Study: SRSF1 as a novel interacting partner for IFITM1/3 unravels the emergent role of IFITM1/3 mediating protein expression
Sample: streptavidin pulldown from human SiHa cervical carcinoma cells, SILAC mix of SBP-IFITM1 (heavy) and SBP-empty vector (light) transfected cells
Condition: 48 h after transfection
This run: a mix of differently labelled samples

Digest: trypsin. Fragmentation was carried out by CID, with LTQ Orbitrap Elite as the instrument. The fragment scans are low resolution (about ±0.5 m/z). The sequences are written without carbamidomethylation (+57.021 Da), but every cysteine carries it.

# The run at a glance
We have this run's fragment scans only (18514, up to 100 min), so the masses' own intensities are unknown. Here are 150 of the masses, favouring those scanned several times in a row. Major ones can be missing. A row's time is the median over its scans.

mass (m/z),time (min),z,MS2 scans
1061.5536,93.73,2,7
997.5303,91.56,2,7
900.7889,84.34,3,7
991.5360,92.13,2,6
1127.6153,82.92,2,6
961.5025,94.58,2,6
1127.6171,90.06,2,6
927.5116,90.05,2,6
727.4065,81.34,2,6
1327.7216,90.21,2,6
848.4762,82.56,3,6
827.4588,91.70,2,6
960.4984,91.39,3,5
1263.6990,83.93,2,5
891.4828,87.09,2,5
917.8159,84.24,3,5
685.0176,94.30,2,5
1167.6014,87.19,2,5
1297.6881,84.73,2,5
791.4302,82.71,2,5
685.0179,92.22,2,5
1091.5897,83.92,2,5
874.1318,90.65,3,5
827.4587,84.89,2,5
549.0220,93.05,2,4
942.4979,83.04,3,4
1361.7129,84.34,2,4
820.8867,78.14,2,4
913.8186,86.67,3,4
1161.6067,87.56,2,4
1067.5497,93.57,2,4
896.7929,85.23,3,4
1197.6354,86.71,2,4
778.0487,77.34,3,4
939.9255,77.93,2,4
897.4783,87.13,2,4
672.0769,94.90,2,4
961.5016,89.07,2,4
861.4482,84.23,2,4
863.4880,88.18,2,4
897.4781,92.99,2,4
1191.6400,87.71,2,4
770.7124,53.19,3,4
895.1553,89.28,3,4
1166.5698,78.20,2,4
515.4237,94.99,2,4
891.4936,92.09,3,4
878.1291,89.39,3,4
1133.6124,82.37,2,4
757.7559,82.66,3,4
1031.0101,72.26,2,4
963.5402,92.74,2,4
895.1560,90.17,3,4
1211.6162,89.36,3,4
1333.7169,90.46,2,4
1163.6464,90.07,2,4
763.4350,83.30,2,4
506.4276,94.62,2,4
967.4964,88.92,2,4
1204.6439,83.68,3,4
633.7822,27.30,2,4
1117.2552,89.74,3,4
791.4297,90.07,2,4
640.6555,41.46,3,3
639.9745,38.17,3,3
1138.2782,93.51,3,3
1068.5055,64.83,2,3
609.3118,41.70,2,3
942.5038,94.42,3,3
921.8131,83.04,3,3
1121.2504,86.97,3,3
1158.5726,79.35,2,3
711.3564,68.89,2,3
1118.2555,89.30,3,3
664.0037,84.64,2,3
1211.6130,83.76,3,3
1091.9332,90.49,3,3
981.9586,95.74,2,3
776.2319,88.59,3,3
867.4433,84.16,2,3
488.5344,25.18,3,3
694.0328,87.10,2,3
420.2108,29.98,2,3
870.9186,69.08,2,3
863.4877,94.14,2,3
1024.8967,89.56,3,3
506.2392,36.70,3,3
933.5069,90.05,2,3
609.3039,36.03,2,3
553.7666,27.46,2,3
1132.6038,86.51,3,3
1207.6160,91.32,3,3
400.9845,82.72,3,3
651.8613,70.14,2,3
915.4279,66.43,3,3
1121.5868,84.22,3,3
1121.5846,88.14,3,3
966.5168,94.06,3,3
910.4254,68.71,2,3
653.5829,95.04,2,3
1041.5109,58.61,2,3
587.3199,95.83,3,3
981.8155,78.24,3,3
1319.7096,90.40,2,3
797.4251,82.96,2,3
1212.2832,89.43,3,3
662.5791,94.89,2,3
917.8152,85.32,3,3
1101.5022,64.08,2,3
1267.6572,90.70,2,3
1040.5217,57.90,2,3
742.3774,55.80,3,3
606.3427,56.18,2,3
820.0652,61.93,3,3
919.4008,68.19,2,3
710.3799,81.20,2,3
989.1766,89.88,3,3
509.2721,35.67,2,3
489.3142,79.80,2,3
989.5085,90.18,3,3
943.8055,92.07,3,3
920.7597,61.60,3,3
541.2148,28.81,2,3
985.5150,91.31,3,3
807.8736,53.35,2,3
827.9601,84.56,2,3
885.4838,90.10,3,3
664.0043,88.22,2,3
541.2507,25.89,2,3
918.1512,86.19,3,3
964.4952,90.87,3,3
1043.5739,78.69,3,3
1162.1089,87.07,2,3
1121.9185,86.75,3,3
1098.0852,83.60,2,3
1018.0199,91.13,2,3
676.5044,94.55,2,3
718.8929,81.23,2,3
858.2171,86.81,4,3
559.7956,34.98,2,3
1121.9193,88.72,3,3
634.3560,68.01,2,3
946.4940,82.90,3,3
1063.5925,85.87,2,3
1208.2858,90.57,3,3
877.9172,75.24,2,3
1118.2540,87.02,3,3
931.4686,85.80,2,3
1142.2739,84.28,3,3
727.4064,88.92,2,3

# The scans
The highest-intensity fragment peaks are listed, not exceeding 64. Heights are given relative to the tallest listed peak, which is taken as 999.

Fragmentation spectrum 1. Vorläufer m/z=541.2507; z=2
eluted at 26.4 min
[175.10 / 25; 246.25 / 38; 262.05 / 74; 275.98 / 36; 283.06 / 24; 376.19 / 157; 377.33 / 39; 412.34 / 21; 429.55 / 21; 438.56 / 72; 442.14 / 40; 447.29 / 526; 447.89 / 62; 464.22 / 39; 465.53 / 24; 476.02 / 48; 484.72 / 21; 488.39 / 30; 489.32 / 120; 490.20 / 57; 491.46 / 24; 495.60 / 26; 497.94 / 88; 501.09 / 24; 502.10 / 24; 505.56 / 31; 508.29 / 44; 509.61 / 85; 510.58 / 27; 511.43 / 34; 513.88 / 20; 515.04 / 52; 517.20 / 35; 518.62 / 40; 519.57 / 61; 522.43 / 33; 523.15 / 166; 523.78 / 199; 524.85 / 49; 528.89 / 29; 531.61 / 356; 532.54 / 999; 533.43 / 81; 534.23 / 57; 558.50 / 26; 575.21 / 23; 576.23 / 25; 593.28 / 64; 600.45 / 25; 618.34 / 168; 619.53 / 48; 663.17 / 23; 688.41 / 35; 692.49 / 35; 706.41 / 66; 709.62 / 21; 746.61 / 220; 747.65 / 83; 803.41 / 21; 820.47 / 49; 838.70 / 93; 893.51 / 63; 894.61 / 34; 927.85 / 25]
Best match: STM[+15.9949]QELNSR
How sure: 99%
Source protein: Keratin, type I cytoskeletal 9 (KRT9, P35527) (or a close relative), a common contaminant
What each peak is:
[175.10 / 25 (y1); 246.25 / 38 (?); 262.05 / 74 (y2); 275.98 / 36 (?); 283.06 / 24 (?); 376.19 / 157 (y3); 377.33 / 39 (y3 iso1); 412.34 / 21 (?); 429.55 / 21 (?); 438.56 / 72 (?); 442.14 / 40 (?); 447.29 / 526 (y7^2+); 447.89 / 62 (?); 464.22 / 39 (b4); 465.53 / 24 (?); 476.02 / 48 (?); 484.72 / 21 (?); 488.39 / 30 (?); 489.32 / 120 (y4); 490.20 / 57 (?); 491.46 / 24 (?); 495.60 / 26 (?); 497.94 / 88 (y8^2+); 501.09 / 24 (?); 502.10 / 24 (?); 505.56 / 31 (?); 508.29 / 44 (?); 509.61 / 85 (?); 510.58 / 27 (?); 511.43 / 34 (?); 513.88 / 20 (?); 515.04 / 52 (?); 517.20 / 35 (?); 518.62 / 40 (?); 519.57 / 61 (?); 522.43 / 33 (?); 523.15 / 166 (?); 523.78 / 199 (?); 524.85 / 49 (?); 528.89 / 29 (?); 531.61 / 356 (?); 532.54 / 999 (prec-18^2+); 533.43 / 81 (?); 534.23 / 57 (?); 558.50 / 26 (?); 575.21 / 23 (b5-18); 576.23 / 25 (b5-17); 593.28 / 64 (b5); 600.45 / 25 (?); 618.34 / 168 (y5); 619.53 / 48 (y5 iso1); 663.17 / 23 (?); 688.41 / 35 (b6-18); 692.49 / 35 (?); 706.41 / 66 (b6); 709.62 / 21 (?); 746.61 / 220 (y6); 747.65 / 83 (y6 iso1); 803.41 / 21 (b7-17); 820.47 / 49 (b7); 838.70 / 93 (?); 893.51 / 63 (y7); 894.61 / 34 (y7 iso1); 927.85 / 25 (?)]

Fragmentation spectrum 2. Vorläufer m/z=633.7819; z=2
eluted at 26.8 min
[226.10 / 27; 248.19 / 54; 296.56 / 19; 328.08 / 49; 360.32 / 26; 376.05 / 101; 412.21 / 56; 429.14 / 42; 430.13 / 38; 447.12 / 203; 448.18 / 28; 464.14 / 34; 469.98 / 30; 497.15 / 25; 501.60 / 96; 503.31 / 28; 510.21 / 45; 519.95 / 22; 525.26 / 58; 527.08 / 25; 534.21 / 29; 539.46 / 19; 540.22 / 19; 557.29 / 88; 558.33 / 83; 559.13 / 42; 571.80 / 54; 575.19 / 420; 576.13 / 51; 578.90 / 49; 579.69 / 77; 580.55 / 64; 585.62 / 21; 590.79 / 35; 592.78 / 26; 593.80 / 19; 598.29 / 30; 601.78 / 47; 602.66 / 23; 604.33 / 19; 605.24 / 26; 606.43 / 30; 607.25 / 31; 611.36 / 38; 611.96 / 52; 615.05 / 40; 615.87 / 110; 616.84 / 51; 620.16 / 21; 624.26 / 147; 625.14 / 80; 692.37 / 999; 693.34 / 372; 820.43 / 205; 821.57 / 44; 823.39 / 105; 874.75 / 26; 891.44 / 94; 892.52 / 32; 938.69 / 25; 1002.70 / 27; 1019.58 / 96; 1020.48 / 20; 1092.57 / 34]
Best match: SCQAQPTTM[+15.9949]AR
How sure: 99%
Source protein: Kappa-casein (CSN3, P02668, Bos taurus), a common contaminant
What each peak is:
[226.10 / 27 (?); 248.19 / 54 (b2); 296.56 / 19 (?); 328.08 / 49 (?); 360.32 / 26 (?); 376.05 / 101 (b3); 412.21 / 56 (?); 429.14 / 42 (b4-18); 430.13 / 38 (?); 447.12 / 203 (b4); 448.18 / 28 (b4 iso1); 464.14 / 34 (?); 469.98 / 30 (?); 497.15 / 25 (?); 501.60 / 96 (?); 503.31 / 28 (?); 510.21 / 45 (?); 519.95 / 22 (?); 525.26 / 58 (?); 527.08 / 25 (?); 534.21 / 29 (?); 539.46 / 19 (?); 540.22 / 19 (?); 557.29 / 88 (b5-18); 558.33 / 83 (?); 559.13 / 42 (?); 571.80 / 54 (?); 575.19 / 420 (b5); 576.13 / 51 (b5 iso1); 578.90 / 49 (?); 579.69 / 77 (?); 580.55 / 64 (?); 585.62 / 21 (?); 590.79 / 35 (?); 592.78 / 26 (?); 593.80 / 19 (?); 598.29 / 30 (?); 601.78 / 47 (?); 602.66 / 23 (?); 604.33 / 19 (?); 605.24 / 26 (?); 606.43 / 30 (?); 607.25 / 31 (?); 611.36 / 38 (?); 611.96 / 52 (?); 615.05 / 40 (?); 615.87 / 110 (?); 616.84 / 51 (?); 620.16 / 21 (?); 624.26 / 147 (?); 625.14 / 80 (?); 692.37 / 999 (y6); 693.34 / 372 (y6 iso1); 820.43 / 205 (y7); 821.57 / 44 (y7 iso1); 823.39 / 105 (?); 874.75 / 26 (?); 891.44 / 94 (y8); 892.52 / 32 (y8 iso1); 938.69 / 25 (?); 1002.70 / 27 (?); 1019.58 / 96 (y9); 1020.48 / 20 (y9 iso1); 1092.57 / 34 (b10)]

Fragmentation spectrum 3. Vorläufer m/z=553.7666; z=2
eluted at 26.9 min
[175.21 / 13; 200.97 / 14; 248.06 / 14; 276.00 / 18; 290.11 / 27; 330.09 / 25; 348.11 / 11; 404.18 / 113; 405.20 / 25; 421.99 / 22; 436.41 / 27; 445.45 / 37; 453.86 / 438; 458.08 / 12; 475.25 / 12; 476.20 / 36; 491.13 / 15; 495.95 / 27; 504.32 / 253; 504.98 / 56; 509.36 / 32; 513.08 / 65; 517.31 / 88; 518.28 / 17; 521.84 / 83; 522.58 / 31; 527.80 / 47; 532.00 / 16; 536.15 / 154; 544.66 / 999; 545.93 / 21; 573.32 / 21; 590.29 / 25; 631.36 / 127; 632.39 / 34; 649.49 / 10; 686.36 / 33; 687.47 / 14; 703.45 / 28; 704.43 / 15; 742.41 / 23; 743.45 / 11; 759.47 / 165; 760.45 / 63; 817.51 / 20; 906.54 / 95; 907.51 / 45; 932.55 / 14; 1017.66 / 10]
Best match: VTM[+15.9949]QNLNDR
How sure: 99%
Source protein: Keratin, type I cytoskeletal 10 (KRT10, P13645) (or a close relative), a common contaminant
What each peak is:
[175.21 / 13 (?); 200.97 / 14 (?); 248.06 / 14 (?); 276.00 / 18 (?); 290.11 / 27 (y2); 330.09 / 25 (b3-18); 348.11 / 11 (?); 404.18 / 113 (y3); 405.20 / 25 (y3 iso1); 421.99 / 22 (?); 436.41 / 27 (?); 445.45 / 37 (?); 453.86 / 438 (y7^2+); 458.08 / 12 (?); 475.25 / 12 (?); 476.20 / 36 (b4); 491.13 / 15 (?); 495.95 / 27 (?); 504.32 / 253 (y8^2+); 504.98 / 56 (?); 509.36 / 32 (?); 513.08 / 65 (?); 517.31 / 88 (y4); 518.28 / 17 (y4 iso1); 521.84 / 83 (?); 522.58 / 31 (?); 527.80 / 47 (?); 532.00 / 16 (?); 536.15 / 154 (?); 544.66 / 999 (prec-18^2+); 545.93 / 21 (?); 573.32 / 21 (b5-17); 590.29 / 25 (b5); 631.36 / 127 (y5); 632.39 / 34 (y5 iso1); 649.49 / 10 (?); 686.36 / 33 (b6-17); 687.47 / 14 (b6-17 iso1); 703.45 / 28 (b6); 704.43 / 15 (b6 iso1); 742.41 / 23 (y6-17); 743.45 / 11 (y6-17 iso1); 759.47 / 165 (y6); 760.45 / 63 (y6 iso1); 817.51 / 20 (b7); 906.54 / 95 (y7); 907.51 / 45 (y7 iso1); 932.55 / 14 (?); 1017.66 / 10 (?)]

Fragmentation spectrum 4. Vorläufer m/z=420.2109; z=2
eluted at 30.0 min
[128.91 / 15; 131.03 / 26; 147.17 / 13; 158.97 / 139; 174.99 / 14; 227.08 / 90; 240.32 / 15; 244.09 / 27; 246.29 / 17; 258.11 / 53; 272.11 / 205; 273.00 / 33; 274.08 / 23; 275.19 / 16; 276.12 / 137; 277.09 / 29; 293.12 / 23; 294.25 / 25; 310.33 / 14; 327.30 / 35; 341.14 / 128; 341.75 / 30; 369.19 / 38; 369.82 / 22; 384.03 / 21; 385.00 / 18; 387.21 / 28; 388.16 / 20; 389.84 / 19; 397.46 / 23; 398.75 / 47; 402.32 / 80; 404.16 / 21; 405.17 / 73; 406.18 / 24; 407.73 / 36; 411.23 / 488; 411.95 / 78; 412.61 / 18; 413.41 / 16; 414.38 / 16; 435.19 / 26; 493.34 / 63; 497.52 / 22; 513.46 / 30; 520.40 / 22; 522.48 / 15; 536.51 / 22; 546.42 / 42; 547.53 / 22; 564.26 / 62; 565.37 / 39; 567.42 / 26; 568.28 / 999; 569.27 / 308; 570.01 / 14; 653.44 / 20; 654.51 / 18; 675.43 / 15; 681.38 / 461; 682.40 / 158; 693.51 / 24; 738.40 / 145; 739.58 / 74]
Best match: TGIYEEK
How sure: 99%
Source protein: Calnexin (CANX, P27824)
What each peak is:
[128.91 / 15 (?); 131.03 / 26 (a2); 147.17 / 13 (?); 158.97 / 139 (b2); 174.99 / 14 (?); 227.08 / 90 (?); 240.32 / 15 (?); 244.09 / 27 (a3); 246.29 / 17 (?); 258.11 / 53 (y2-18); 272.11 / 205 (b3); 273.00 / 33 (?); 274.08 / 23 (?); 275.19 / 16 (?); 276.12 / 137 (y2); 277.09 / 29 (?); 293.12 / 23 (?); 294.25 / 25 (?); 310.33 / 14 (?); 327.30 / 35 (?); 341.14 / 128 (y5^2+); 341.75 / 30 (?); 369.19 / 38 (?); 369.82 / 22 (?); 384.03 / 21 (?); 385.00 / 18 (?); 387.21 / 28 (y3-18); 388.16 / 20 (?); 389.84 / 19 (?); 397.46 / 23 (?); 398.75 / 47 (?); 402.32 / 80 (?); 404.16 / 21 (?); 405.17 / 73 (y3); 406.18 / 24 (y3 iso1); 407.73 / 36 (?); 411.23 / 488 (prec-18^2+); 411.95 / 78 (?); 412.61 / 18 (?); 413.41 / 16 (?); 414.38 / 16 (?); 435.19 / 26 (b4); 493.34 / 63 (?); 497.52 / 22 (?); 513.46 / 30 (?); 520.40 / 22 (?); 522.48 / 15 (?); 536.51 / 22 (?); 546.42 / 42 (?); 547.53 / 22 (?); 564.26 / 62 (b5); 565.37 / 39 (?); 567.42 / 26 (?); 568.28 / 999 (y4); 569.27 / 308 (y4 iso1); 570.01 / 14 (?); 653.44 / 20 (?); 654.51 / 18 (?); 675.43 / 15 (?); 681.38 / 461 (y5); 682.40 / 158 (y5 iso1); 693.51 / 24 (?); 738.40 / 145 (y6); 739.58 / 74 (y6 iso1)]

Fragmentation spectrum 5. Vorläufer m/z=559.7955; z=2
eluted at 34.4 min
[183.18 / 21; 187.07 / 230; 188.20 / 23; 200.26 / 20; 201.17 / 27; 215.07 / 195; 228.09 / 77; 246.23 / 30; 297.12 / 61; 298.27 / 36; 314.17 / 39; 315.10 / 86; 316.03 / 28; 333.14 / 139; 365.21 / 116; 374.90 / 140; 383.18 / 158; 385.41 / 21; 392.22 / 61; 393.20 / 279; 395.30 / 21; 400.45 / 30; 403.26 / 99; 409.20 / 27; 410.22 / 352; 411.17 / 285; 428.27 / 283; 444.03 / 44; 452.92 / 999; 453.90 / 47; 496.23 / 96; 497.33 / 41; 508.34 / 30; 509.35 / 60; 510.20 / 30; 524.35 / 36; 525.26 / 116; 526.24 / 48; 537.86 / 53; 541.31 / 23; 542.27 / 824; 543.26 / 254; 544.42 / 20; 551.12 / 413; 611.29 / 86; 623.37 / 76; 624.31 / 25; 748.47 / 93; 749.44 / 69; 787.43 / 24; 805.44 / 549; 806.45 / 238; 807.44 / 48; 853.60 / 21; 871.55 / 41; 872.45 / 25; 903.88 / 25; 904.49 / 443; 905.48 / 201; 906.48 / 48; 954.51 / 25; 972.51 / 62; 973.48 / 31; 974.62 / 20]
Best match: TLVGHDTFTK
How sure: 99%
Source protein: Streptavidin (P22629, Streptomyces avidinii), a common contaminant
What each peak is:
[183.18 / 21 (?); 187.07 / 230 (a2); 188.20 / 23 (?); 200.26 / 20 (?); 201.17 / 27 (?); 215.07 / 195 (b2); 228.09 / 77 (?); 246.23 / 30 (?); 297.12 / 61 (?); 298.27 / 36 (?); 314.17 / 39 (b3); 315.10 / 86 (?); 316.03 / 28 (?); 333.14 / 139 (?); 365.21 / 116 (?); 374.90 / 140 (y6^2+); 383.18 / 158 (?); 385.41 / 21 (?); 392.22 / 61 (?); 393.20 / 279 (?); 395.30 / 21 (y3); 400.45 / 30 (?); 403.26 / 99 (y7^2+); 409.20 / 27 (?); 410.22 / 352 (?); 411.17 / 285 (?); 428.27 / 283 (?); 444.03 / 44 (?); 452.92 / 999 (y8^2+); 453.90 / 47 (?); 496.23 / 96 (y4); 497.33 / 41 (y4 iso1); 508.34 / 30 (b5); 509.35 / 60 (y9^2+); 510.20 / 30 (?); 524.35 / 36 (?); 525.26 / 116 (?); 526.24 / 48 (?); 537.86 / 53 (?); 541.31 / 23 (?); 542.27 / 824 (?); 543.26 / 254 (?); 544.42 / 20 (?); 551.12 / 413 (prec-18^2+); 611.29 / 86 (y5); 623.37 / 76 (b6); 624.31 / 25 (b6 iso1); 748.47 / 93 (y6); 749.44 / 69 (?); 787.43 / 24 (y7-18); 805.44 / 549 (y7); 806.45 / 238 (y7 iso1); 807.44 / 48 (?); 853.60 / 21 (?); 871.55 / 41 (b8); 872.45 / 25 (b8 iso1); 903.88 / 25 (?); 904.49 / 443 (y8); 905.48 / 201 (y8 iso1); 906.48 / 48 (?); 954.51 / 25 (b9-18); 972.51 / 62 (b9); 973.48 / 31 (b9 iso1); 974.62 / 20 (?)]

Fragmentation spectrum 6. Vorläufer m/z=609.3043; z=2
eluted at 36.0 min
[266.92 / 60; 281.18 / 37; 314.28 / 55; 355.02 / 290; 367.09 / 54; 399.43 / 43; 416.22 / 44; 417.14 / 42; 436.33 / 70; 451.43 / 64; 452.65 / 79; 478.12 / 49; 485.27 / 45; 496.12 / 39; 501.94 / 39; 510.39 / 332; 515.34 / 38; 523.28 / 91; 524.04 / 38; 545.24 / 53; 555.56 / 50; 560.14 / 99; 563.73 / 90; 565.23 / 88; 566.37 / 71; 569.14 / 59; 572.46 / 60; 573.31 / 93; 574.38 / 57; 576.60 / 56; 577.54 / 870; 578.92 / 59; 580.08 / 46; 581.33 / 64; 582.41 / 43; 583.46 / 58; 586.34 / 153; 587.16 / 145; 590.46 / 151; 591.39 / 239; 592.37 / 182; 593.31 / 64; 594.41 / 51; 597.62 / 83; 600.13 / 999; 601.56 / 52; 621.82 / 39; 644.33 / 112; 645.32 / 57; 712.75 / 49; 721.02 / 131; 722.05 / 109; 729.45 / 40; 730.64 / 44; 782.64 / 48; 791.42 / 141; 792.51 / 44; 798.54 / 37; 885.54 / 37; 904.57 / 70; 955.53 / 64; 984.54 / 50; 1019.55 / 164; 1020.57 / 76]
Best match: VVDLM[+15.9949]AHMASK
How sure: 99%
Source protein: Glyceraldehyde-3-phosphate dehydrogenase (GAPDH, P04406)
What each peak is:
[266.92 / 60 (?); 281.18 / 37 (?); 314.28 / 55 (b3); 355.02 / 290 (?); 367.09 / 54 (?); 399.43 / 43 (?); 416.22 / 44 (?); 417.14 / 42 (?); 436.33 / 70 (y4); 451.43 / 64 (?); 452.65 / 79 (?); 478.12 / 49 (?); 485.27 / 45 (?); 496.12 / 39 (?); 501.94 / 39 (?); 510.39 / 332 (y9^2+); 515.34 / 38 (?); 523.28 / 91 (?); 524.04 / 38 (?); 545.24 / 53 (?); 555.56 / 50 (?); 560.14 / 99 (y10^2+); 563.73 / 90 (?); 565.23 / 88 (?); 566.37 / 71 (?); 569.14 / 59 (?); 572.46 / 60 (?); 573.31 / 93 (y5); 574.38 / 57 (b5); 576.60 / 56 (?); 577.54 / 870 (?); 578.92 / 59 (?); 580.08 / 46 (?); 581.33 / 64 (?); 582.41 / 43 (?); 583.46 / 58 (?); 586.34 / 153 (?); 587.16 / 145 (?); 590.46 / 151 (?); 591.39 / 239 (?); 592.37 / 182 (?); 593.31 / 64 (?); 594.41 / 51 (?); 597.62 / 83 (?); 600.13 / 999 (prec-18^2+); 601.56 / 52 (?); 621.82 / 39 (?); 644.33 / 112 (y6); 645.32 / 57 (?); 712.75 / 49 (?); 721.02 / 131 (?); 722.05 / 109 (?); 729.45 / 40 (?); 730.64 / 44 (?); 782.64 / 48 (?); 791.42 / 141 (y7); 792.51 / 44 (y7 iso1); 798.54 / 37 (?); 885.54 / 37 (a8); 904.57 / 70 (y8); 955.53 / 64 (?); 984.54 / 50 (b9); 1019.55 / 164 (y9); 1020.57 / 76 (y9 iso1)]

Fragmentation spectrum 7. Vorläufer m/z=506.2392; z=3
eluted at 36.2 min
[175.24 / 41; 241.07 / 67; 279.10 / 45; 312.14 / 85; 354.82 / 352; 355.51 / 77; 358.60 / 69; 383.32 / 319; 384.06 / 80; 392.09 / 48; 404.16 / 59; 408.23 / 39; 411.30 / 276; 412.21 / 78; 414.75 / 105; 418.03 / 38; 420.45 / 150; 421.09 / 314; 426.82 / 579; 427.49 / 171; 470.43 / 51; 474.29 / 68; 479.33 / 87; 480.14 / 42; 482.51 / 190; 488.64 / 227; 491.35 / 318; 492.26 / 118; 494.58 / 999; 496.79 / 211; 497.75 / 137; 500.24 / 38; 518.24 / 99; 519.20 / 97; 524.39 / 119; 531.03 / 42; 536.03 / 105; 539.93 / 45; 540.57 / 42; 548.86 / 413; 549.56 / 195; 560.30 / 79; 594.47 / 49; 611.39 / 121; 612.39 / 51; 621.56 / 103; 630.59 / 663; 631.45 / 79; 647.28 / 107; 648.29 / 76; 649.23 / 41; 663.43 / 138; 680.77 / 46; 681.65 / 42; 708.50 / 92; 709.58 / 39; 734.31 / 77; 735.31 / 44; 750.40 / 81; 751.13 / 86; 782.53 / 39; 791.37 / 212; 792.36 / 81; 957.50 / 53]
Best match: QEYDESGPSIVHR
How sure: 99%
Source protein: Actin, cytoplasmic 2 (ACTG1, P63261) (or a close relative)
What each peak is:
[175.24 / 41 (y1); 241.07 / 67 (b2-17); 279.10 / 45 (?); 312.14 / 85 (y2); 354.82 / 352 (y6^2+); 355.51 / 77 (?); 358.60 / 69 (?); 383.32 / 319 (y7^2+); 384.06 / 80 (?); 392.09 / 48 (?); 404.16 / 59 (b3-17); 408.23 / 39 (?); 411.30 / 276 (y3); 412.21 / 78 (y3 iso1); 414.75 / 105 (?); 418.03 / 38 (?); 420.45 / 150 (?); 421.09 / 314 (?); 426.82 / 579 (y8^2+); 427.49 / 171 (?); 470.43 / 51 (?); 474.29 / 68 (?); 479.33 / 87 (?); 480.14 / 42 (?); 482.51 / 190 (y9-18^2+); 488.64 / 227 (?); 491.35 / 318 (y9^2+); 492.26 / 118 (?); 494.58 / 999 (?); 496.79 / 211 (?); 497.75 / 137 (?); 500.24 / 38 (?); 518.24 / 99 (b4-18); 519.20 / 97 (?); 524.39 / 119 (y4); 531.03 / 42 (?); 536.03 / 105 (?); 539.93 / 45 (?); 540.57 / 42 (?); 548.86 / 413 (y10^2+); 549.56 / 195 (?); 560.30 / 79 (?); 594.47 / 49 (?); 611.39 / 121 (y5); 612.39 / 51 (y5 iso1); 621.56 / 103 (y11-18^2+); 630.59 / 663 (y11^2+); 631.45 / 79 (?); 647.28 / 107 (b5-18); 648.29 / 76 (?); 649.23 / 41 (?); 663.43 / 138 (?); 680.77 / 46 (?); 681.65 / 42 (?); 708.50 / 92 (y6); 709.58 / 39 (y6 iso1); 734.31 / 77 (b6-18); 735.31 / 44 (?); 750.40 / 81 (?); 751.13 / 86 (?); 782.53 / 39 (?); 791.37 / 212 (?); 792.36 / 81 (?); 957.50 / 53 (?)]

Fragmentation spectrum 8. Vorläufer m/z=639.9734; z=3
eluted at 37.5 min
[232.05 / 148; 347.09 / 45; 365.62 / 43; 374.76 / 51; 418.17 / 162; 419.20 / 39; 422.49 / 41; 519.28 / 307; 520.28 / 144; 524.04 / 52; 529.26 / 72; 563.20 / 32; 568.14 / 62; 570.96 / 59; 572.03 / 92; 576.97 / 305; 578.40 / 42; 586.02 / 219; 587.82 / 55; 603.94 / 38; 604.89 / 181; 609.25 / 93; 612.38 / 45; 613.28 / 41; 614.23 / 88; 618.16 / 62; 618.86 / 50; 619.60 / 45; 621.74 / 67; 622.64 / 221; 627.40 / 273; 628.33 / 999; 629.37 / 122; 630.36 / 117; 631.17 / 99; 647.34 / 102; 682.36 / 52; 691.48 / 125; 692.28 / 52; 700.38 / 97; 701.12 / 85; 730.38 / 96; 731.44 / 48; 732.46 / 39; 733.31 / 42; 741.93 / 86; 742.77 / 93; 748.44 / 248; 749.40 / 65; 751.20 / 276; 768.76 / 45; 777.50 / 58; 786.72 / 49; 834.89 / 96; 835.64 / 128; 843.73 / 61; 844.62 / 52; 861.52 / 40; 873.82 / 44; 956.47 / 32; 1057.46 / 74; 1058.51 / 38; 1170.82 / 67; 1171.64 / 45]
Best match: ATQQQHDFTLTQTADGR
How sure: 99%
Source protein: DNA-dependent protein kinase catalytic subunit (PRKDC, P78527)
What each peak is:
[232.05 / 148 (y2); 347.09 / 45 (y3); 365.62 / 43 (?); 374.76 / 51 (y7^2+); 418.17 / 162 (y4); 419.20 / 39 (y4 iso1); 422.49 / 41 (?); 519.28 / 307 (y5); 520.28 / 144 (y5 iso1); 524.04 / 52 (?); 529.26 / 72 (?); 563.20 / 32 (?); 568.14 / 62 (?); 570.96 / 59 (?); 572.03 / 92 (?); 576.97 / 305 (b10-18^2+ or y15-18^3+); 578.40 / 42 (?); 586.02 / 219 (b10^2+); 587.82 / 55 (?); 603.94 / 38 (?); 604.89 / 181 (?); 609.25 / 93 (?); 612.38 / 45 (?); 613.28 / 41 (?); 614.23 / 88 (?); 618.16 / 62 (?); 618.86 / 50 (?); 619.60 / 45 (?); 621.74 / 67 (?); 622.64 / 221 (?); 627.40 / 273 (b11-18^2+); 628.33 / 999 (?); 629.37 / 122 (?); 630.36 / 117 (?); 631.17 / 99 (?); 647.34 / 102 (y6); 682.36 / 52 (?); 691.48 / 125 (b12-18^2+); 692.28 / 52 (?); 700.38 / 97 (b12^2+); 701.12 / 85 (?); 730.38 / 96 (y7-18); 731.44 / 48 (?); 732.46 / 39 (?); 733.31 / 42 (?); 741.93 / 86 (b13-18^2+); 742.77 / 93 (?); 748.44 / 248 (y7); 749.40 / 65 (y7 iso1); 751.20 / 276 (b13^2+); 768.76 / 45 (?); 777.50 / 58 (?); 786.72 / 49 (?); 834.89 / 96 (b15-18^2+); 835.64 / 128 (?); 843.73 / 61 (?); 844.62 / 52 (?); 861.52 / 40 (y8); 873.82 / 44 (?); 956.47 / 32 (b8); 1057.46 / 74 (b9); 1058.51 / 38 (b9 iso1); 1170.82 / 67 (?); 1171.64 / 45 (?)]

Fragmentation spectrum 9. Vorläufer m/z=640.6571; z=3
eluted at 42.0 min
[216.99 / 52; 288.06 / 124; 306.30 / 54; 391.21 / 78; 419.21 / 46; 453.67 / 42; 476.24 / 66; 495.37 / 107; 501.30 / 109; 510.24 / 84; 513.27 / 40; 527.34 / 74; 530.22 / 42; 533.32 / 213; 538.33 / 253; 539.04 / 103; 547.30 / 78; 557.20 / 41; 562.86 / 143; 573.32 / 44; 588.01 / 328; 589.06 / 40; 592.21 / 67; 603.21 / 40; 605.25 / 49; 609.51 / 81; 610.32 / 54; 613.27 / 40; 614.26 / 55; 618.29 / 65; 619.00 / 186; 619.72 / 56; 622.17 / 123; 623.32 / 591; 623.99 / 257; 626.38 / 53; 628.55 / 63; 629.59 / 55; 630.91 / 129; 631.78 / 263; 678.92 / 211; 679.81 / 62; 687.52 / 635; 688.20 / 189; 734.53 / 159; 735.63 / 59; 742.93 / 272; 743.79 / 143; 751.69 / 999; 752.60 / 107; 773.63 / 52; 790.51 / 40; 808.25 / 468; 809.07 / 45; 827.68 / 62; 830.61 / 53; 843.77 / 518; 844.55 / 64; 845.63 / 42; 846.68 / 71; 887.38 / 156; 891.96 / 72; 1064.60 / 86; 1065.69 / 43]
Best match: FSALQQAVPTESTDNRR
How sure: 99%
Source protein: Eukaryotic translation initiation factor 4 gamma 1 (EIF4G1, Q04637)
What each peak is:
[216.99 / 52 (?); 288.06 / 124 (b3-18); 306.30 / 54 (b3); 391.21 / 78 (?); 419.21 / 46 (b4); 453.67 / 42 (?); 476.24 / 66 (?); 495.37 / 107 (?); 501.30 / 109 (y13^3+); 510.24 / 84 (?); 513.27 / 40 (?); 527.34 / 74 (?); 530.22 / 42 (?); 533.32 / 213 (?); 538.33 / 253 (y9^2+); 539.04 / 103 (?); 547.30 / 78 (b5); 557.20 / 41 (?); 562.86 / 143 (y15^3+); 573.32 / 44 (?); 588.01 / 328 (y10^2+); 589.06 / 40 (?); 592.21 / 67 (?); 603.21 / 40 (?); 605.25 / 49 (?); 609.51 / 81 (?); 610.32 / 54 (?); 613.27 / 40 (?); 614.26 / 55 (?); 618.29 / 65 (?); 619.00 / 186 (?); 619.72 / 56 (?); 622.17 / 123 (?); 623.32 / 591 (y11^2+); 623.99 / 257 (?); 626.38 / 53 (?); 628.55 / 63 (?); 629.59 / 55 (?); 630.91 / 129 (?); 631.78 / 263 (?); 678.92 / 211 (?); 679.81 / 62 (?); 687.52 / 635 (y12^2+); 688.20 / 189 (?); 734.53 / 159 (?); 735.63 / 59 (?); 742.93 / 272 (?); 743.79 / 143 (?); 751.69 / 999 (y13^2+); 752.60 / 107 (?); 773.63 / 52 (?); 790.51 / 40 (?); 808.25 / 468 (y14^2+); 809.07 / 45 (?); 827.68 / 62 (?); 830.61 / 53 (?); 843.77 / 518 (y15^2+); 844.55 / 64 (?); 845.63 / 42 (?); 846.68 / 71 (?); 887.38 / 156 (y16^2+); 891.96 / 72 (?); 1064.60 / 86 (?); 1065.69 / 43 (?)]

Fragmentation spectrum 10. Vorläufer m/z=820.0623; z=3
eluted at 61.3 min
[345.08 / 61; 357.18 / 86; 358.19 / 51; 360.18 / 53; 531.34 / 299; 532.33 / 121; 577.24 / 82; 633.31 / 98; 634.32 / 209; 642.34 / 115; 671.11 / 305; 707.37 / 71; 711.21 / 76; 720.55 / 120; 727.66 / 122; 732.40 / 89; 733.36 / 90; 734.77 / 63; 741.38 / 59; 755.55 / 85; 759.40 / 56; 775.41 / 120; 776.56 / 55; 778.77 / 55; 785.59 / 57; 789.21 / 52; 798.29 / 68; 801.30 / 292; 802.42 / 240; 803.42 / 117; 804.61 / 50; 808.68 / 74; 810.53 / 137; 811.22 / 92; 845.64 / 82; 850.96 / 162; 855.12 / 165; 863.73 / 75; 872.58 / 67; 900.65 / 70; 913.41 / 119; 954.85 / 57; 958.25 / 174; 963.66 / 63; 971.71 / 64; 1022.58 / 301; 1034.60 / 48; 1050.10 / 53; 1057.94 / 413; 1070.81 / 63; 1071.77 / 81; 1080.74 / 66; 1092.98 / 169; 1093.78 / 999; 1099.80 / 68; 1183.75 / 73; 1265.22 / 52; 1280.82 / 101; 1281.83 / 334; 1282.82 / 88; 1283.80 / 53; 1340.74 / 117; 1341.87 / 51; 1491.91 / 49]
Best match: CLAAEDVVFIGPDTHAIQAMGDK
How sure: 90%
Source protein: Propionyl-CoA carboxylase alpha chain, mitochondrial (PCCA, P05165)
What each peak is:
[345.08 / 61 (b3); 357.18 / 86 (?); 358.19 / 51 (?); 360.18 / 53 (?); 531.34 / 299 (?); 532.33 / 121 (?); 577.24 / 82 (?); 633.31 / 98 (?); 634.32 / 209 (?); 642.34 / 115 (y12^2+ or b6-18); 671.11 / 305 (y13^2+); 707.37 / 71 (?); 711.21 / 76 (?); 720.55 / 120 (?); 727.66 / 122 (y14^2+); 732.40 / 89 (?); 733.36 / 90 (?); 734.77 / 63 (?); 741.38 / 59 (b7-18); 755.55 / 85 (?); 759.40 / 56 (b7); 775.41 / 120 (?); 776.56 / 55 (?); 778.77 / 55 (?); 785.59 / 57 (?); 789.21 / 52 (?); 798.29 / 68 (?); 801.30 / 292 (y15^2+); 802.42 / 240 (?); 803.42 / 117 (?); 804.61 / 50 (?); 808.68 / 74 (?); 810.53 / 137 (?); 811.22 / 92 (?); 845.64 / 82 (?); 850.96 / 162 (?); 855.12 / 165 (?); 863.73 / 75 (?); 872.58 / 67 (?); 900.65 / 70 (?); 913.41 / 119 (?); 954.85 / 57 (?); 958.25 / 174 (?); 963.66 / 63 (?); 971.71 / 64 (?); 1022.58 / 301 (?); 1034.60 / 48 (?); 1050.10 / 53 (?); 1057.94 / 413 (y20^2+); 1070.81 / 63 (b20^2+); 1071.77 / 81 (y10); 1080.74 / 66 (?); 1092.98 / 169 (y21^2+); 1093.78 / 999 (?); 1099.80 / 68 (?); 1183.75 / 73 (?); 1265.22 / 52 (?); 1280.82 / 101 (?); 1281.83 / 334 (?); 1282.82 / 88 (?); 1283.80 / 53 (?); 1340.74 / 117 (y13); 1341.87 / 51 (y13 iso1); 1491.91 / 49 (?)]

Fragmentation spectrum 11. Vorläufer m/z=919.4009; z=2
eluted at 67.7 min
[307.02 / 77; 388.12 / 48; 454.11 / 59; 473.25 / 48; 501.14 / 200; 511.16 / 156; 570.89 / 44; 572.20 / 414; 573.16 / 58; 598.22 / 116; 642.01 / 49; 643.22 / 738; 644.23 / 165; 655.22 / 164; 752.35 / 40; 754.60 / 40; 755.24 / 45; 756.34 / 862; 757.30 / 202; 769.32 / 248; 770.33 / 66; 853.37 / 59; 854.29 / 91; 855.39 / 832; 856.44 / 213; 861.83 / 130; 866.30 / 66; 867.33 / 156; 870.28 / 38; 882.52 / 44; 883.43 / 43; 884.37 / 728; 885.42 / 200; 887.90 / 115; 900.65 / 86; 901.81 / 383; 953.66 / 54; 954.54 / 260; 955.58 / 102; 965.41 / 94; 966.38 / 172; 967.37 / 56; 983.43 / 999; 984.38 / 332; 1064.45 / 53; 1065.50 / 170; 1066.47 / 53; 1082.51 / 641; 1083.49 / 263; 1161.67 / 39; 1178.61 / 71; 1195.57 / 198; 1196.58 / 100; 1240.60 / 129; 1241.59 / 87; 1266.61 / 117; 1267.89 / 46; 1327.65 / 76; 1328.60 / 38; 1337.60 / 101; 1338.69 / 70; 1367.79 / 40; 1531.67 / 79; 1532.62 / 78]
Best match: [+42.0106]-DDDIAALVVDNGSGM[+15.9949]CK
How sure: 99%
Source protein: Actin, cytoplasmic 1 (ACTB, P60709)
What each peak is:
[307.02 / 77 (y2); 388.12 / 48 (b3); 454.11 / 59 (y3); 473.25 / 48 (a4); 501.14 / 200 (b4); 511.16 / 156 (y4); 570.89 / 44 (?); 572.20 / 414 (b5); 573.16 / 58 (b5 iso1); 598.22 / 116 (y5); 642.01 / 49 (?); 643.22 / 738 (b6); 644.23 / 165 (b6 iso1); 655.22 / 164 (y6); 752.35 / 40 (y7-17); 754.60 / 40 (?); 755.24 / 45 (?); 756.34 / 862 (b7); 757.30 / 202 (b7 iso1); 769.32 / 248 (y7); 770.33 / 66 (y7 iso1); 853.37 / 59 (?); 854.29 / 91 (?); 855.39 / 832 (b8); 856.44 / 213 (b8 iso1); 861.83 / 130 (?); 866.30 / 66 (y8-18); 867.33 / 156 (y8-17); 870.28 / 38 (?); 882.52 / 44 (?); 883.43 / 43 (?); 884.37 / 728 (y8); 885.42 / 200 (y8 iso1); 887.90 / 115 (?); 900.65 / 86 (?); 901.81 / 383 (?); 953.66 / 54 (?); 954.54 / 260 (b9); 955.58 / 102 (b9 iso1); 965.41 / 94 (y9-18); 966.38 / 172 (y9-17); 967.37 / 56 (y9-17 iso1); 983.43 / 999 (y9); 984.38 / 332 (y9 iso1); 1064.45 / 53 (y10-18); 1065.50 / 170 (y10-17); 1066.47 / 53 (y10-17 iso1); 1082.51 / 641 (y10); 1083.49 / 263 (y10 iso1); 1161.67 / 39 (?); 1178.61 / 71 (y11-17); 1195.57 / 198 (y11); 1196.58 / 100 (y11 iso1); 1240.60 / 129 (b12); 1241.59 / 87 (b12 iso1); 1266.61 / 117 (y12); 1267.89 / 46 (?); 1327.65 / 76 (b13); 1328.60 / 38 (b13 iso1); 1337.60 / 101 (y13); 1338.69 / 70 (y13 iso1); 1367.79 / 40 (?); 1531.67 / 79 (b15); 1532.62 / 78 (b15 iso1)]

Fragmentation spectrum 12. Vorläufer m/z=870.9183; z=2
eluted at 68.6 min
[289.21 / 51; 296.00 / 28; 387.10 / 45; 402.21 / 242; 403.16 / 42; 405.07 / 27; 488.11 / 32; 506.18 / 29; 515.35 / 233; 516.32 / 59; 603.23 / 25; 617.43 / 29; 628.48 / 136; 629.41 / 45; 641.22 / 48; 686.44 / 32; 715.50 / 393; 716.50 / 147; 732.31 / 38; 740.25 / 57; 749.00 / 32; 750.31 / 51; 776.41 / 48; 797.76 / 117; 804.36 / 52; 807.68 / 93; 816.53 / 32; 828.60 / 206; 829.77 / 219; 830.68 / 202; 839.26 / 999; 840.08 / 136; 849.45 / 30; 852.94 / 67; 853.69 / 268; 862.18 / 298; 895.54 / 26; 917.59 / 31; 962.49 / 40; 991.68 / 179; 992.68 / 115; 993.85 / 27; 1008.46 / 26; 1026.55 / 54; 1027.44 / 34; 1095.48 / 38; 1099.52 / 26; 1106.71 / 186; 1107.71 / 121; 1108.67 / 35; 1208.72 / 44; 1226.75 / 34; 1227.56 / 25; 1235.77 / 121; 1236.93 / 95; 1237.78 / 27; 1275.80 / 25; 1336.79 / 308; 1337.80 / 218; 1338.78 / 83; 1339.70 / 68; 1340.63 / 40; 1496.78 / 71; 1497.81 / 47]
Best match: M[+15.9949]PCTEDYLSLILNR
How sure: 99%
Source protein: Albumin (ALB, P02769, Bos taurus), a common contaminant
What each peak is:
[289.21 / 51 (y2); 296.00 / 28 (?); 387.10 / 45 (b3-18); 402.21 / 242 (y3); 403.16 / 42 (y3 iso1); 405.07 / 27 (b3); 488.11 / 32 (?); 506.18 / 29 (b4); 515.35 / 233 (y4); 516.32 / 59 (y4 iso1); 603.23 / 25 (?); 617.43 / 29 (?); 628.48 / 136 (y5); 629.41 / 45 (y5 iso1); 641.22 / 48 (?); 686.44 / 32 (?); 715.50 / 393 (y6); 716.50 / 147 (y6 iso1); 732.31 / 38 (b6-18); 740.25 / 57 (?); 749.00 / 32 (y12^2+); 750.31 / 51 (b6); 776.41 / 48 (?); 797.76 / 117 (y13^2+); 804.36 / 52 (?); 807.68 / 93 (?); 816.53 / 32 (?); 828.60 / 206 (y7); 829.77 / 219 (?); 830.68 / 202 (?); 839.26 / 999 (?); 840.08 / 136 (?); 849.45 / 30 (?); 852.94 / 67 (?); 853.69 / 268 (?); 862.18 / 298 (prec-18^2+); 895.54 / 26 (?); 917.59 / 31 (?); 962.49 / 40 (?); 991.68 / 179 (y8); 992.68 / 115 (y8 iso1); 993.85 / 27 (?); 1008.46 / 26 (b8-18); 1026.55 / 54 (b8); 1027.44 / 34 (b8 iso1); 1095.48 / 38 (b9-18); 1099.52 / 26 (?); 1106.71 / 186 (y9); 1107.71 / 121 (y9 iso1); 1108.67 / 35 (?); 1208.72 / 44 (?); 1226.75 / 34 (?); 1227.56 / 25 (?); 1235.77 / 121 (y10); 1236.93 / 95 (y10 iso1); 1237.78 / 27 (?); 1275.80 / 25 (?); 1336.79 / 308 (y11); 1337.80 / 218 (y11 iso1); 1338.78 / 83 (?); 1339.70 / 68 (b11); 1340.63 / 40 (b11 iso1); 1496.78 / 71 (y12); 1497.81 / 47 (y12 iso1)]

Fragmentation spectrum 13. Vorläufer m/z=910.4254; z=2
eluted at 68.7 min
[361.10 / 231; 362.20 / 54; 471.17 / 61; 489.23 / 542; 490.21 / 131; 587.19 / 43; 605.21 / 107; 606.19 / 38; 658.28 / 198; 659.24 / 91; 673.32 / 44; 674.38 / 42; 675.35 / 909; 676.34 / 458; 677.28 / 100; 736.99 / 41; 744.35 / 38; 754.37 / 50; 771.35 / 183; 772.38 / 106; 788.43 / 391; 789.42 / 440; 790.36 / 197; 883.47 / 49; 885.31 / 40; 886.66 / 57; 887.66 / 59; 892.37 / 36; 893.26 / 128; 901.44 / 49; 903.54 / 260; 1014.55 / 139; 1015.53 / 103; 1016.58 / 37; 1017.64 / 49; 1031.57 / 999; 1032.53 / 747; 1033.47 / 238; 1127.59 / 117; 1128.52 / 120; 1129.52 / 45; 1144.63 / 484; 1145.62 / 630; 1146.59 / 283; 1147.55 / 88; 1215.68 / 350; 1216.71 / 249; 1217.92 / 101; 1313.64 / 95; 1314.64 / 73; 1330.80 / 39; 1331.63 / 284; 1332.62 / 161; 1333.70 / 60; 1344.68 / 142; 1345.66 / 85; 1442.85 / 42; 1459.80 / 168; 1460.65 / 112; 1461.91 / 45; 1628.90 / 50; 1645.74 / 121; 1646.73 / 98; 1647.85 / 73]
Best match: MTDQEAIQDLWQWR
How sure: 99%
Source protein: Nucleophosmin (NPM1, P06748)
What each peak is:
[361.10 / 231 (y2); 362.20 / 54 (y2 iso1); 471.17 / 61 (?); 489.23 / 542 (y3); 490.21 / 131 (y3 iso1); 587.19 / 43 (b5-18); 605.21 / 107 (b5); 606.19 / 38 (b5 iso1); 658.28 / 198 (b6-18); 659.24 / 91 (?); 673.32 / 44 (?); 674.38 / 42 (?); 675.35 / 909 (y4); 676.34 / 458 (?); 677.28 / 100 (?); 736.99 / 41 (y11^2+); 744.35 / 38 (?); 754.37 / 50 (?); 771.35 / 183 (b7-18); 772.38 / 106 (?); 788.43 / 391 (y5); 789.42 / 440 (b7); 790.36 / 197 (b7 iso1); 883.47 / 49 (?); 885.31 / 40 (?); 886.66 / 57 (?); 887.66 / 59 (?); 892.37 / 36 (?); 893.26 / 128 (?); 901.44 / 49 (prec-18^2+); 903.54 / 260 (y6); 1014.55 / 139 (y7-17 or b9-18); 1015.53 / 103 (?); 1016.58 / 37 (?); 1017.64 / 49 (?); 1031.57 / 999 (y7); 1032.53 / 747 (?); 1033.47 / 238 (?); 1127.59 / 117 (b10-18 or y8-17); 1128.52 / 120 (b10-17); 1129.52 / 45 (b10-17 iso1); 1144.63 / 484 (y8); 1145.62 / 630 (b10); 1146.59 / 283 (b10 iso1); 1147.55 / 88 (?); 1215.68 / 350 (y9); 1216.71 / 249 (y9 iso1); 1217.92 / 101 (?); 1313.64 / 95 (b11-18); 1314.64 / 73 (?); 1330.80 / 39 (?); 1331.63 / 284 (b11); 1332.62 / 161 (b11 iso1); 1333.70 / 60 (?); 1344.68 / 142 (y10); 1345.66 / 85 (y10 iso1); 1442.85 / 42 (?); 1459.80 / 168 (b12); 1460.65 / 112 (b12 iso1); 1461.91 / 45 (?); 1628.90 / 50 (b13-17); 1645.74 / 121 (b13); 1646.73 / 98 (b13 iso1); 1647.85 / 73 (?)]

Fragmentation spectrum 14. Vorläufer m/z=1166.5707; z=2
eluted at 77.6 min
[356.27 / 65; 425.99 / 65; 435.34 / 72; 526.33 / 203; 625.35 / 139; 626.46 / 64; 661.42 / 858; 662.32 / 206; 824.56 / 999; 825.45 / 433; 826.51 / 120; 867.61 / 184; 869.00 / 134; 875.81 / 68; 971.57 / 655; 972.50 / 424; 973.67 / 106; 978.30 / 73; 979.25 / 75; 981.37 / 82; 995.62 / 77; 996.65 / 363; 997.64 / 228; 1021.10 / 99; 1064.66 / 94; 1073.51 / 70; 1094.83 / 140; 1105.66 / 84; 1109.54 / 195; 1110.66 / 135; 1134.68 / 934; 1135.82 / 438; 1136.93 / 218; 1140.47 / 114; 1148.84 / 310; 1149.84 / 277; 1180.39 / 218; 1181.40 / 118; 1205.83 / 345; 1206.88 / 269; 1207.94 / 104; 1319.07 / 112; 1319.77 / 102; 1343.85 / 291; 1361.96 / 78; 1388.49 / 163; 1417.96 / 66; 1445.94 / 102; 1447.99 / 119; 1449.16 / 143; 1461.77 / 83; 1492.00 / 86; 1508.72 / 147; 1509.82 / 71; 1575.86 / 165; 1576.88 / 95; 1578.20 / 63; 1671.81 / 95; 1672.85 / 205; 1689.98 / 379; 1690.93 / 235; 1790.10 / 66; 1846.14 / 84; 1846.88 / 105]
Best match: EPM[+15.9949]IGVNQELAYFYPELFR
How sure: 99%
Source protein: Alpha-S1-casein (CSN1S1, P02662, Bos taurus), a common contaminant
What each peak is:
[356.27 / 65 (b3-18); 425.99 / 65 (?); 435.34 / 72 (y3); 526.33 / 203 (b5-18); 625.35 / 139 (b6-18); 626.46 / 64 (b6-18 iso1); 661.42 / 858 (y5); 662.32 / 206 (y5 iso1); 824.56 / 999 (y6); 825.45 / 433 (y6 iso1); 826.51 / 120 (?); 867.61 / 184 (b8-18); 869.00 / 134 (?); 875.81 / 68 (?); 971.57 / 655 (y7); 972.50 / 424 (y7 iso1); 973.67 / 106 (?); 978.30 / 73 (?); 979.25 / 75 (?); 981.37 / 82 (?); 995.62 / 77 (?); 996.65 / 363 (b9-18); 997.64 / 228 (b9-18 iso1); 1021.10 / 99 (?); 1064.66 / 94 (?); 1073.51 / 70 (?); 1094.83 / 140 (?); 1105.66 / 84 (?); 1109.54 / 195 (b10-18); 1110.66 / 135 (b10-18 iso1); 1134.68 / 934 (y8); 1135.82 / 438 (y8 iso1); 1136.93 / 218 (?); 1140.47 / 114 (?); 1148.84 / 310 (?); 1149.84 / 277 (?); 1180.39 / 218 (?); 1181.40 / 118 (?); 1205.83 / 345 (y9); 1206.88 / 269 (y9 iso1); 1207.94 / 104 (?); 1319.07 / 112 (?); 1319.77 / 102 (?); 1343.85 / 291 (?); 1361.96 / 78 (?); 1388.49 / 163 (?); 1417.96 / 66 (?); 1445.94 / 102 (?); 1447.99 / 119 (y11); 1449.16 / 143 (?); 1461.77 / 83 (?); 1492.00 / 86 (?); 1508.72 / 147 (b13); 1509.82 / 71 (b13 iso1); 1575.86 / 165 (y12); 1576.88 / 95 (y12 iso1); 1578.20 / 63 (?); 1671.81 / 95 (b14); 1672.85 / 205 (y13-17); 1689.98 / 379 (y13); 1690.93 / 235 (y13 iso1); 1790.10 / 66 (?); 1846.14 / 84 (y15); 1846.88 / 105 (?)]

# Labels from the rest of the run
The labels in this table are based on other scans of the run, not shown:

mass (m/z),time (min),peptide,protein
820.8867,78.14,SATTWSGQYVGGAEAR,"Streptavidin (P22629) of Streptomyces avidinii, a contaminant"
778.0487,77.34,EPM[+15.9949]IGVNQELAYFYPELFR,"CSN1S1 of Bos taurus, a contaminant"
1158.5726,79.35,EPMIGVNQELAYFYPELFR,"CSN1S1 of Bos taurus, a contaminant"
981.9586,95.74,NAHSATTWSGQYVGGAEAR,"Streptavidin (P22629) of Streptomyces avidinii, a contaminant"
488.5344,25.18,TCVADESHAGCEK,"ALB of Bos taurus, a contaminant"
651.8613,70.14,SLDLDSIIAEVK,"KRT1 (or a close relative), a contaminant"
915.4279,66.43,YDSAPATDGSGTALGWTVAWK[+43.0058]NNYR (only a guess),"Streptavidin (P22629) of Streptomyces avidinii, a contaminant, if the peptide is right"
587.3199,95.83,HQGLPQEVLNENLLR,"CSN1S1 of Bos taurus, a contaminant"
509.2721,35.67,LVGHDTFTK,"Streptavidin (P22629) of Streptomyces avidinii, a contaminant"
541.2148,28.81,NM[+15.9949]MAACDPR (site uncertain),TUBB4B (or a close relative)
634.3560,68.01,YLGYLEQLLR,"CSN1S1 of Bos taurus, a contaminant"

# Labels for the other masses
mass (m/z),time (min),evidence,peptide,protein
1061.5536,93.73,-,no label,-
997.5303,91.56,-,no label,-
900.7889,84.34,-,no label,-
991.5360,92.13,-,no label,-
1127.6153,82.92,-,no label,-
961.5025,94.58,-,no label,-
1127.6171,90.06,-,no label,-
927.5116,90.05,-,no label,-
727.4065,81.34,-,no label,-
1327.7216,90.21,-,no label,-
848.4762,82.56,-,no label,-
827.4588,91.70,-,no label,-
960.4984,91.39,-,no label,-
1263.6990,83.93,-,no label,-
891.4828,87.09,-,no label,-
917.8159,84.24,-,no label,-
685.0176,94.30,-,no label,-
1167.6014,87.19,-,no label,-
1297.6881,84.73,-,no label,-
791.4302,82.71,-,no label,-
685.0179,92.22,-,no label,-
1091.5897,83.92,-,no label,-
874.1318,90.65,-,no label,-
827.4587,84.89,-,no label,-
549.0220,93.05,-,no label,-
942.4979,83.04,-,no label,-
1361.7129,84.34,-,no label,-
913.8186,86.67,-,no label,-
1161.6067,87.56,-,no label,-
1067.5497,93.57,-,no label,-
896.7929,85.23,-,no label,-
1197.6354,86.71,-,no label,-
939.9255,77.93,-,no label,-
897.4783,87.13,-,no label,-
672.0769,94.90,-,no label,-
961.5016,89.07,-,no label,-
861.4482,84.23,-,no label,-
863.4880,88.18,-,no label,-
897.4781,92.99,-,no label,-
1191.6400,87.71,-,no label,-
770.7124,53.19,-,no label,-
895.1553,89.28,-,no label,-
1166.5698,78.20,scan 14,EPM[+15.9949]IGVNQELAYFYPELFR,"CSN1S1 of Bos taurus, a contaminant"
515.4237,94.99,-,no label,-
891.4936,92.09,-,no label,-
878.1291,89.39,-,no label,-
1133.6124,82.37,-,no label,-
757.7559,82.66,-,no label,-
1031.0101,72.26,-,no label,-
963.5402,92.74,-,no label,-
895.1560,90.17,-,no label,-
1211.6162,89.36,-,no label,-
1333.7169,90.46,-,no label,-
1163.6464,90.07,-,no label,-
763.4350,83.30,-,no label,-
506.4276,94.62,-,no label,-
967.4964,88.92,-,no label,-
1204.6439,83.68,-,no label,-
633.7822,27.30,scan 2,SCQAQPTTM[+15.9949]AR,"CSN3 of Bos taurus, a contaminant"
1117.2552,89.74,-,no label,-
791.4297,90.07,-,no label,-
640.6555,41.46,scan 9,FSALQQAVPTESTDNRR,EIF4G1
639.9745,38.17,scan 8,ATQQQHDFTLTQTADGR,PRKDC
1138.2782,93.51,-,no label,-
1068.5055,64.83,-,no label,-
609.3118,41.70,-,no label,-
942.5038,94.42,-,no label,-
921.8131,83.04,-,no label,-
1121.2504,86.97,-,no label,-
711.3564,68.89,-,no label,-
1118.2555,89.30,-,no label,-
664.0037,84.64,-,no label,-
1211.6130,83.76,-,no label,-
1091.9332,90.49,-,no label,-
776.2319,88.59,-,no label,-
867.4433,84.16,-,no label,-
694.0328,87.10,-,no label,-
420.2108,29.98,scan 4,TGIYEEK,CANX
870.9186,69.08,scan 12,M[+15.9949]PCTEDYLSLILNR,"ALB of Bos taurus, a contaminant"
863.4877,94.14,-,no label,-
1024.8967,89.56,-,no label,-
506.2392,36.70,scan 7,QEYDESGPSIVHR,ACTG1 (or a close relative)
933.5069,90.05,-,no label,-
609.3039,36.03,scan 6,VVDLM[+15.9949]AHMASK,GAPDH
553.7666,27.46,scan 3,VTM[+15.9949]QNLNDR,"KRT10 (or a close relative), a contaminant"
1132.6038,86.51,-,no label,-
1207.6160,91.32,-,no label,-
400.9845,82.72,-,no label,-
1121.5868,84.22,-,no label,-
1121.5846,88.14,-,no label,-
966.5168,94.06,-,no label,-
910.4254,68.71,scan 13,MTDQEAIQDLWQWR,NPM1
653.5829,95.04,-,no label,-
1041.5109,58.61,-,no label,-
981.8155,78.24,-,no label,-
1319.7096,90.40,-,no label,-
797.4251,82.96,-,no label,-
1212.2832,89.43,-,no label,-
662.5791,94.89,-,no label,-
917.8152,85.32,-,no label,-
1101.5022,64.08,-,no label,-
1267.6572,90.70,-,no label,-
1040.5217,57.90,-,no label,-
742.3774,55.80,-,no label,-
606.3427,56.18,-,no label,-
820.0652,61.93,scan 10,CLAAEDVVFIGPDTHAIQAMGDK,PCCA
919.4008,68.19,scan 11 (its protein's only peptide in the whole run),[+42.0106]-DDDIAALVVDNGSGM[+15.9949]CK,ACTB (rests on one peptide)
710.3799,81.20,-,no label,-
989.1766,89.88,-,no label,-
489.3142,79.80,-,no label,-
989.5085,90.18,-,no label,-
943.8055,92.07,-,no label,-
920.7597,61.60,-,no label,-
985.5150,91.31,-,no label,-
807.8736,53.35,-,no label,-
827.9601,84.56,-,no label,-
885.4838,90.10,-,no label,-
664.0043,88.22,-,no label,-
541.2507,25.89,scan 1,STM[+15.9949]QELNSR,"KRT9 (or a close relative), a contaminant"
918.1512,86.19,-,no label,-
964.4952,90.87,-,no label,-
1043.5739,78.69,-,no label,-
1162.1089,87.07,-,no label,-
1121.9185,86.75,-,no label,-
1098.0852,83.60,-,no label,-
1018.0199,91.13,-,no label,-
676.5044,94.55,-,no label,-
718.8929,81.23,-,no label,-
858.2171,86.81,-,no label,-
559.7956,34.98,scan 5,TLVGHDTFTK,"Streptavidin (P22629) of Streptomyces avidinii, a contaminant"
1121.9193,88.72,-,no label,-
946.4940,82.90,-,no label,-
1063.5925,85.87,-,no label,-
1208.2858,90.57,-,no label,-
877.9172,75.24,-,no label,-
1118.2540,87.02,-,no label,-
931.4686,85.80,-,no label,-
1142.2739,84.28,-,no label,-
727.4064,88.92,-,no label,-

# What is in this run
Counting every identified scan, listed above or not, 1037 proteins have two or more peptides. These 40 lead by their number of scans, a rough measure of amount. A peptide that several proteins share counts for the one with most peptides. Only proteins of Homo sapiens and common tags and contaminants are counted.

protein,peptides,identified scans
"Streptavidin (P22629, Streptomyces avidinii), a common contaminant",41,434
"Albumin (ALB, P02769, Bos taurus), a common contaminant",83,139
"Keratin, type II cytoskeletal 1 (KRT1, P04264), a common contaminant",59,94
"Cytoplasmic dynein 1 heavy chain 1 (DYNC1H1, Q14204)",91,93
"Neuroblast differentiation-associated protein AHNAK (AHNAK, Q09666)",87,90
"Actin, cytoplasmic 2 (ACTG1, P63261)",33,90
"Plectin (PLEC, Q15149)",83,84
"Keratin, type I cytoskeletal 10 (KRT10, P13645), a common contaminant",48,76
"Keratin, type I cytoskeletal 9 (KRT9, P35527), a common contaminant",41,76
"Alpha-S1-casein (CSN1S1, P02662, Bos taurus), a common contaminant",18,76
"Heat shock protein HSP 90-alpha (HSP90AA1, P07900)",53,73
"Filamin-A (FLNA, P21333)",64,67
"Myosin-9 (MYH9, P35579)",62,66
"Alpha-actinin-4 (ACTN4, O43707)",52,65
"Clathrin heavy chain 1 (CLTC, Q00610)",59,62
"60 kDa heat shock protein, mitochondrial (HSPD1, P10809)",37,56
"Heat shock cognate 71 kDa protein (HSPA8, P11142)",38,53
"Vimentin (VIM, P08670)",34,48
"Alpha-enolase (ENO1, P06733)",33,48
"Fatty acid synthase (FASN, P49327)",44,47
"Tubulin beta-4B chain (TUBB4B, P68371)",29,47
"Glyceraldehyde-3-phosphate dehydrogenase (GAPDH, P04406)",27,47
"Keratin, type II cytoskeletal 2 epidermal (KRT2, P35908), a common contaminant",40,46
"Methylcrotonoyl-CoA carboxylase beta chain, mitochondrial (MCCC2, Q9HCC0)",24,45
"Stress-70 protein, mitochondrial (HSPA9, P38646)",36,44
"Elongation factor 1-alpha 1 (EEF1A1, P68104) (or a close relative)",28,44
"Elongation factor 2 (EEF2, P13639)",36,41
"DNA-dependent protein kinase catalytic subunit (PRKDC, P78527)",40,40
"Acetyl-CoA carboxylase 1 (ACACA, Q13085)",38,40
"Tubulin alpha-1A chain (TUBA1A, Q71U36) (or a close relative)",28,40
"Beta-lactoglobulin (LGB, P02754, Bos taurus), a common contaminant",25,40
"A-kinase anchor protein 12 (AKAP12, Q02952)",36,38
"Pyruvate kinase PKM (PKM, P14618)",28,38
"Transitional endoplasmic reticulum ATPase (VCP, P55072)",32,37
"Ubiquitin-like modifier-activating enzyme 1 (UBA1, P22314)",30,35
"Leucine-rich PPR motif-containing protein, mitochondrial (LRPPRC, P42704)",33,34
"Endoplasmin (HSP90B1, P14625)",28,33
"Nucleolin (NCL, P19338)",19,33
"Trypsin (P00761, Sus scrofa), a common contaminant",16,33
"Ezrin (EZR, P15311)",29,32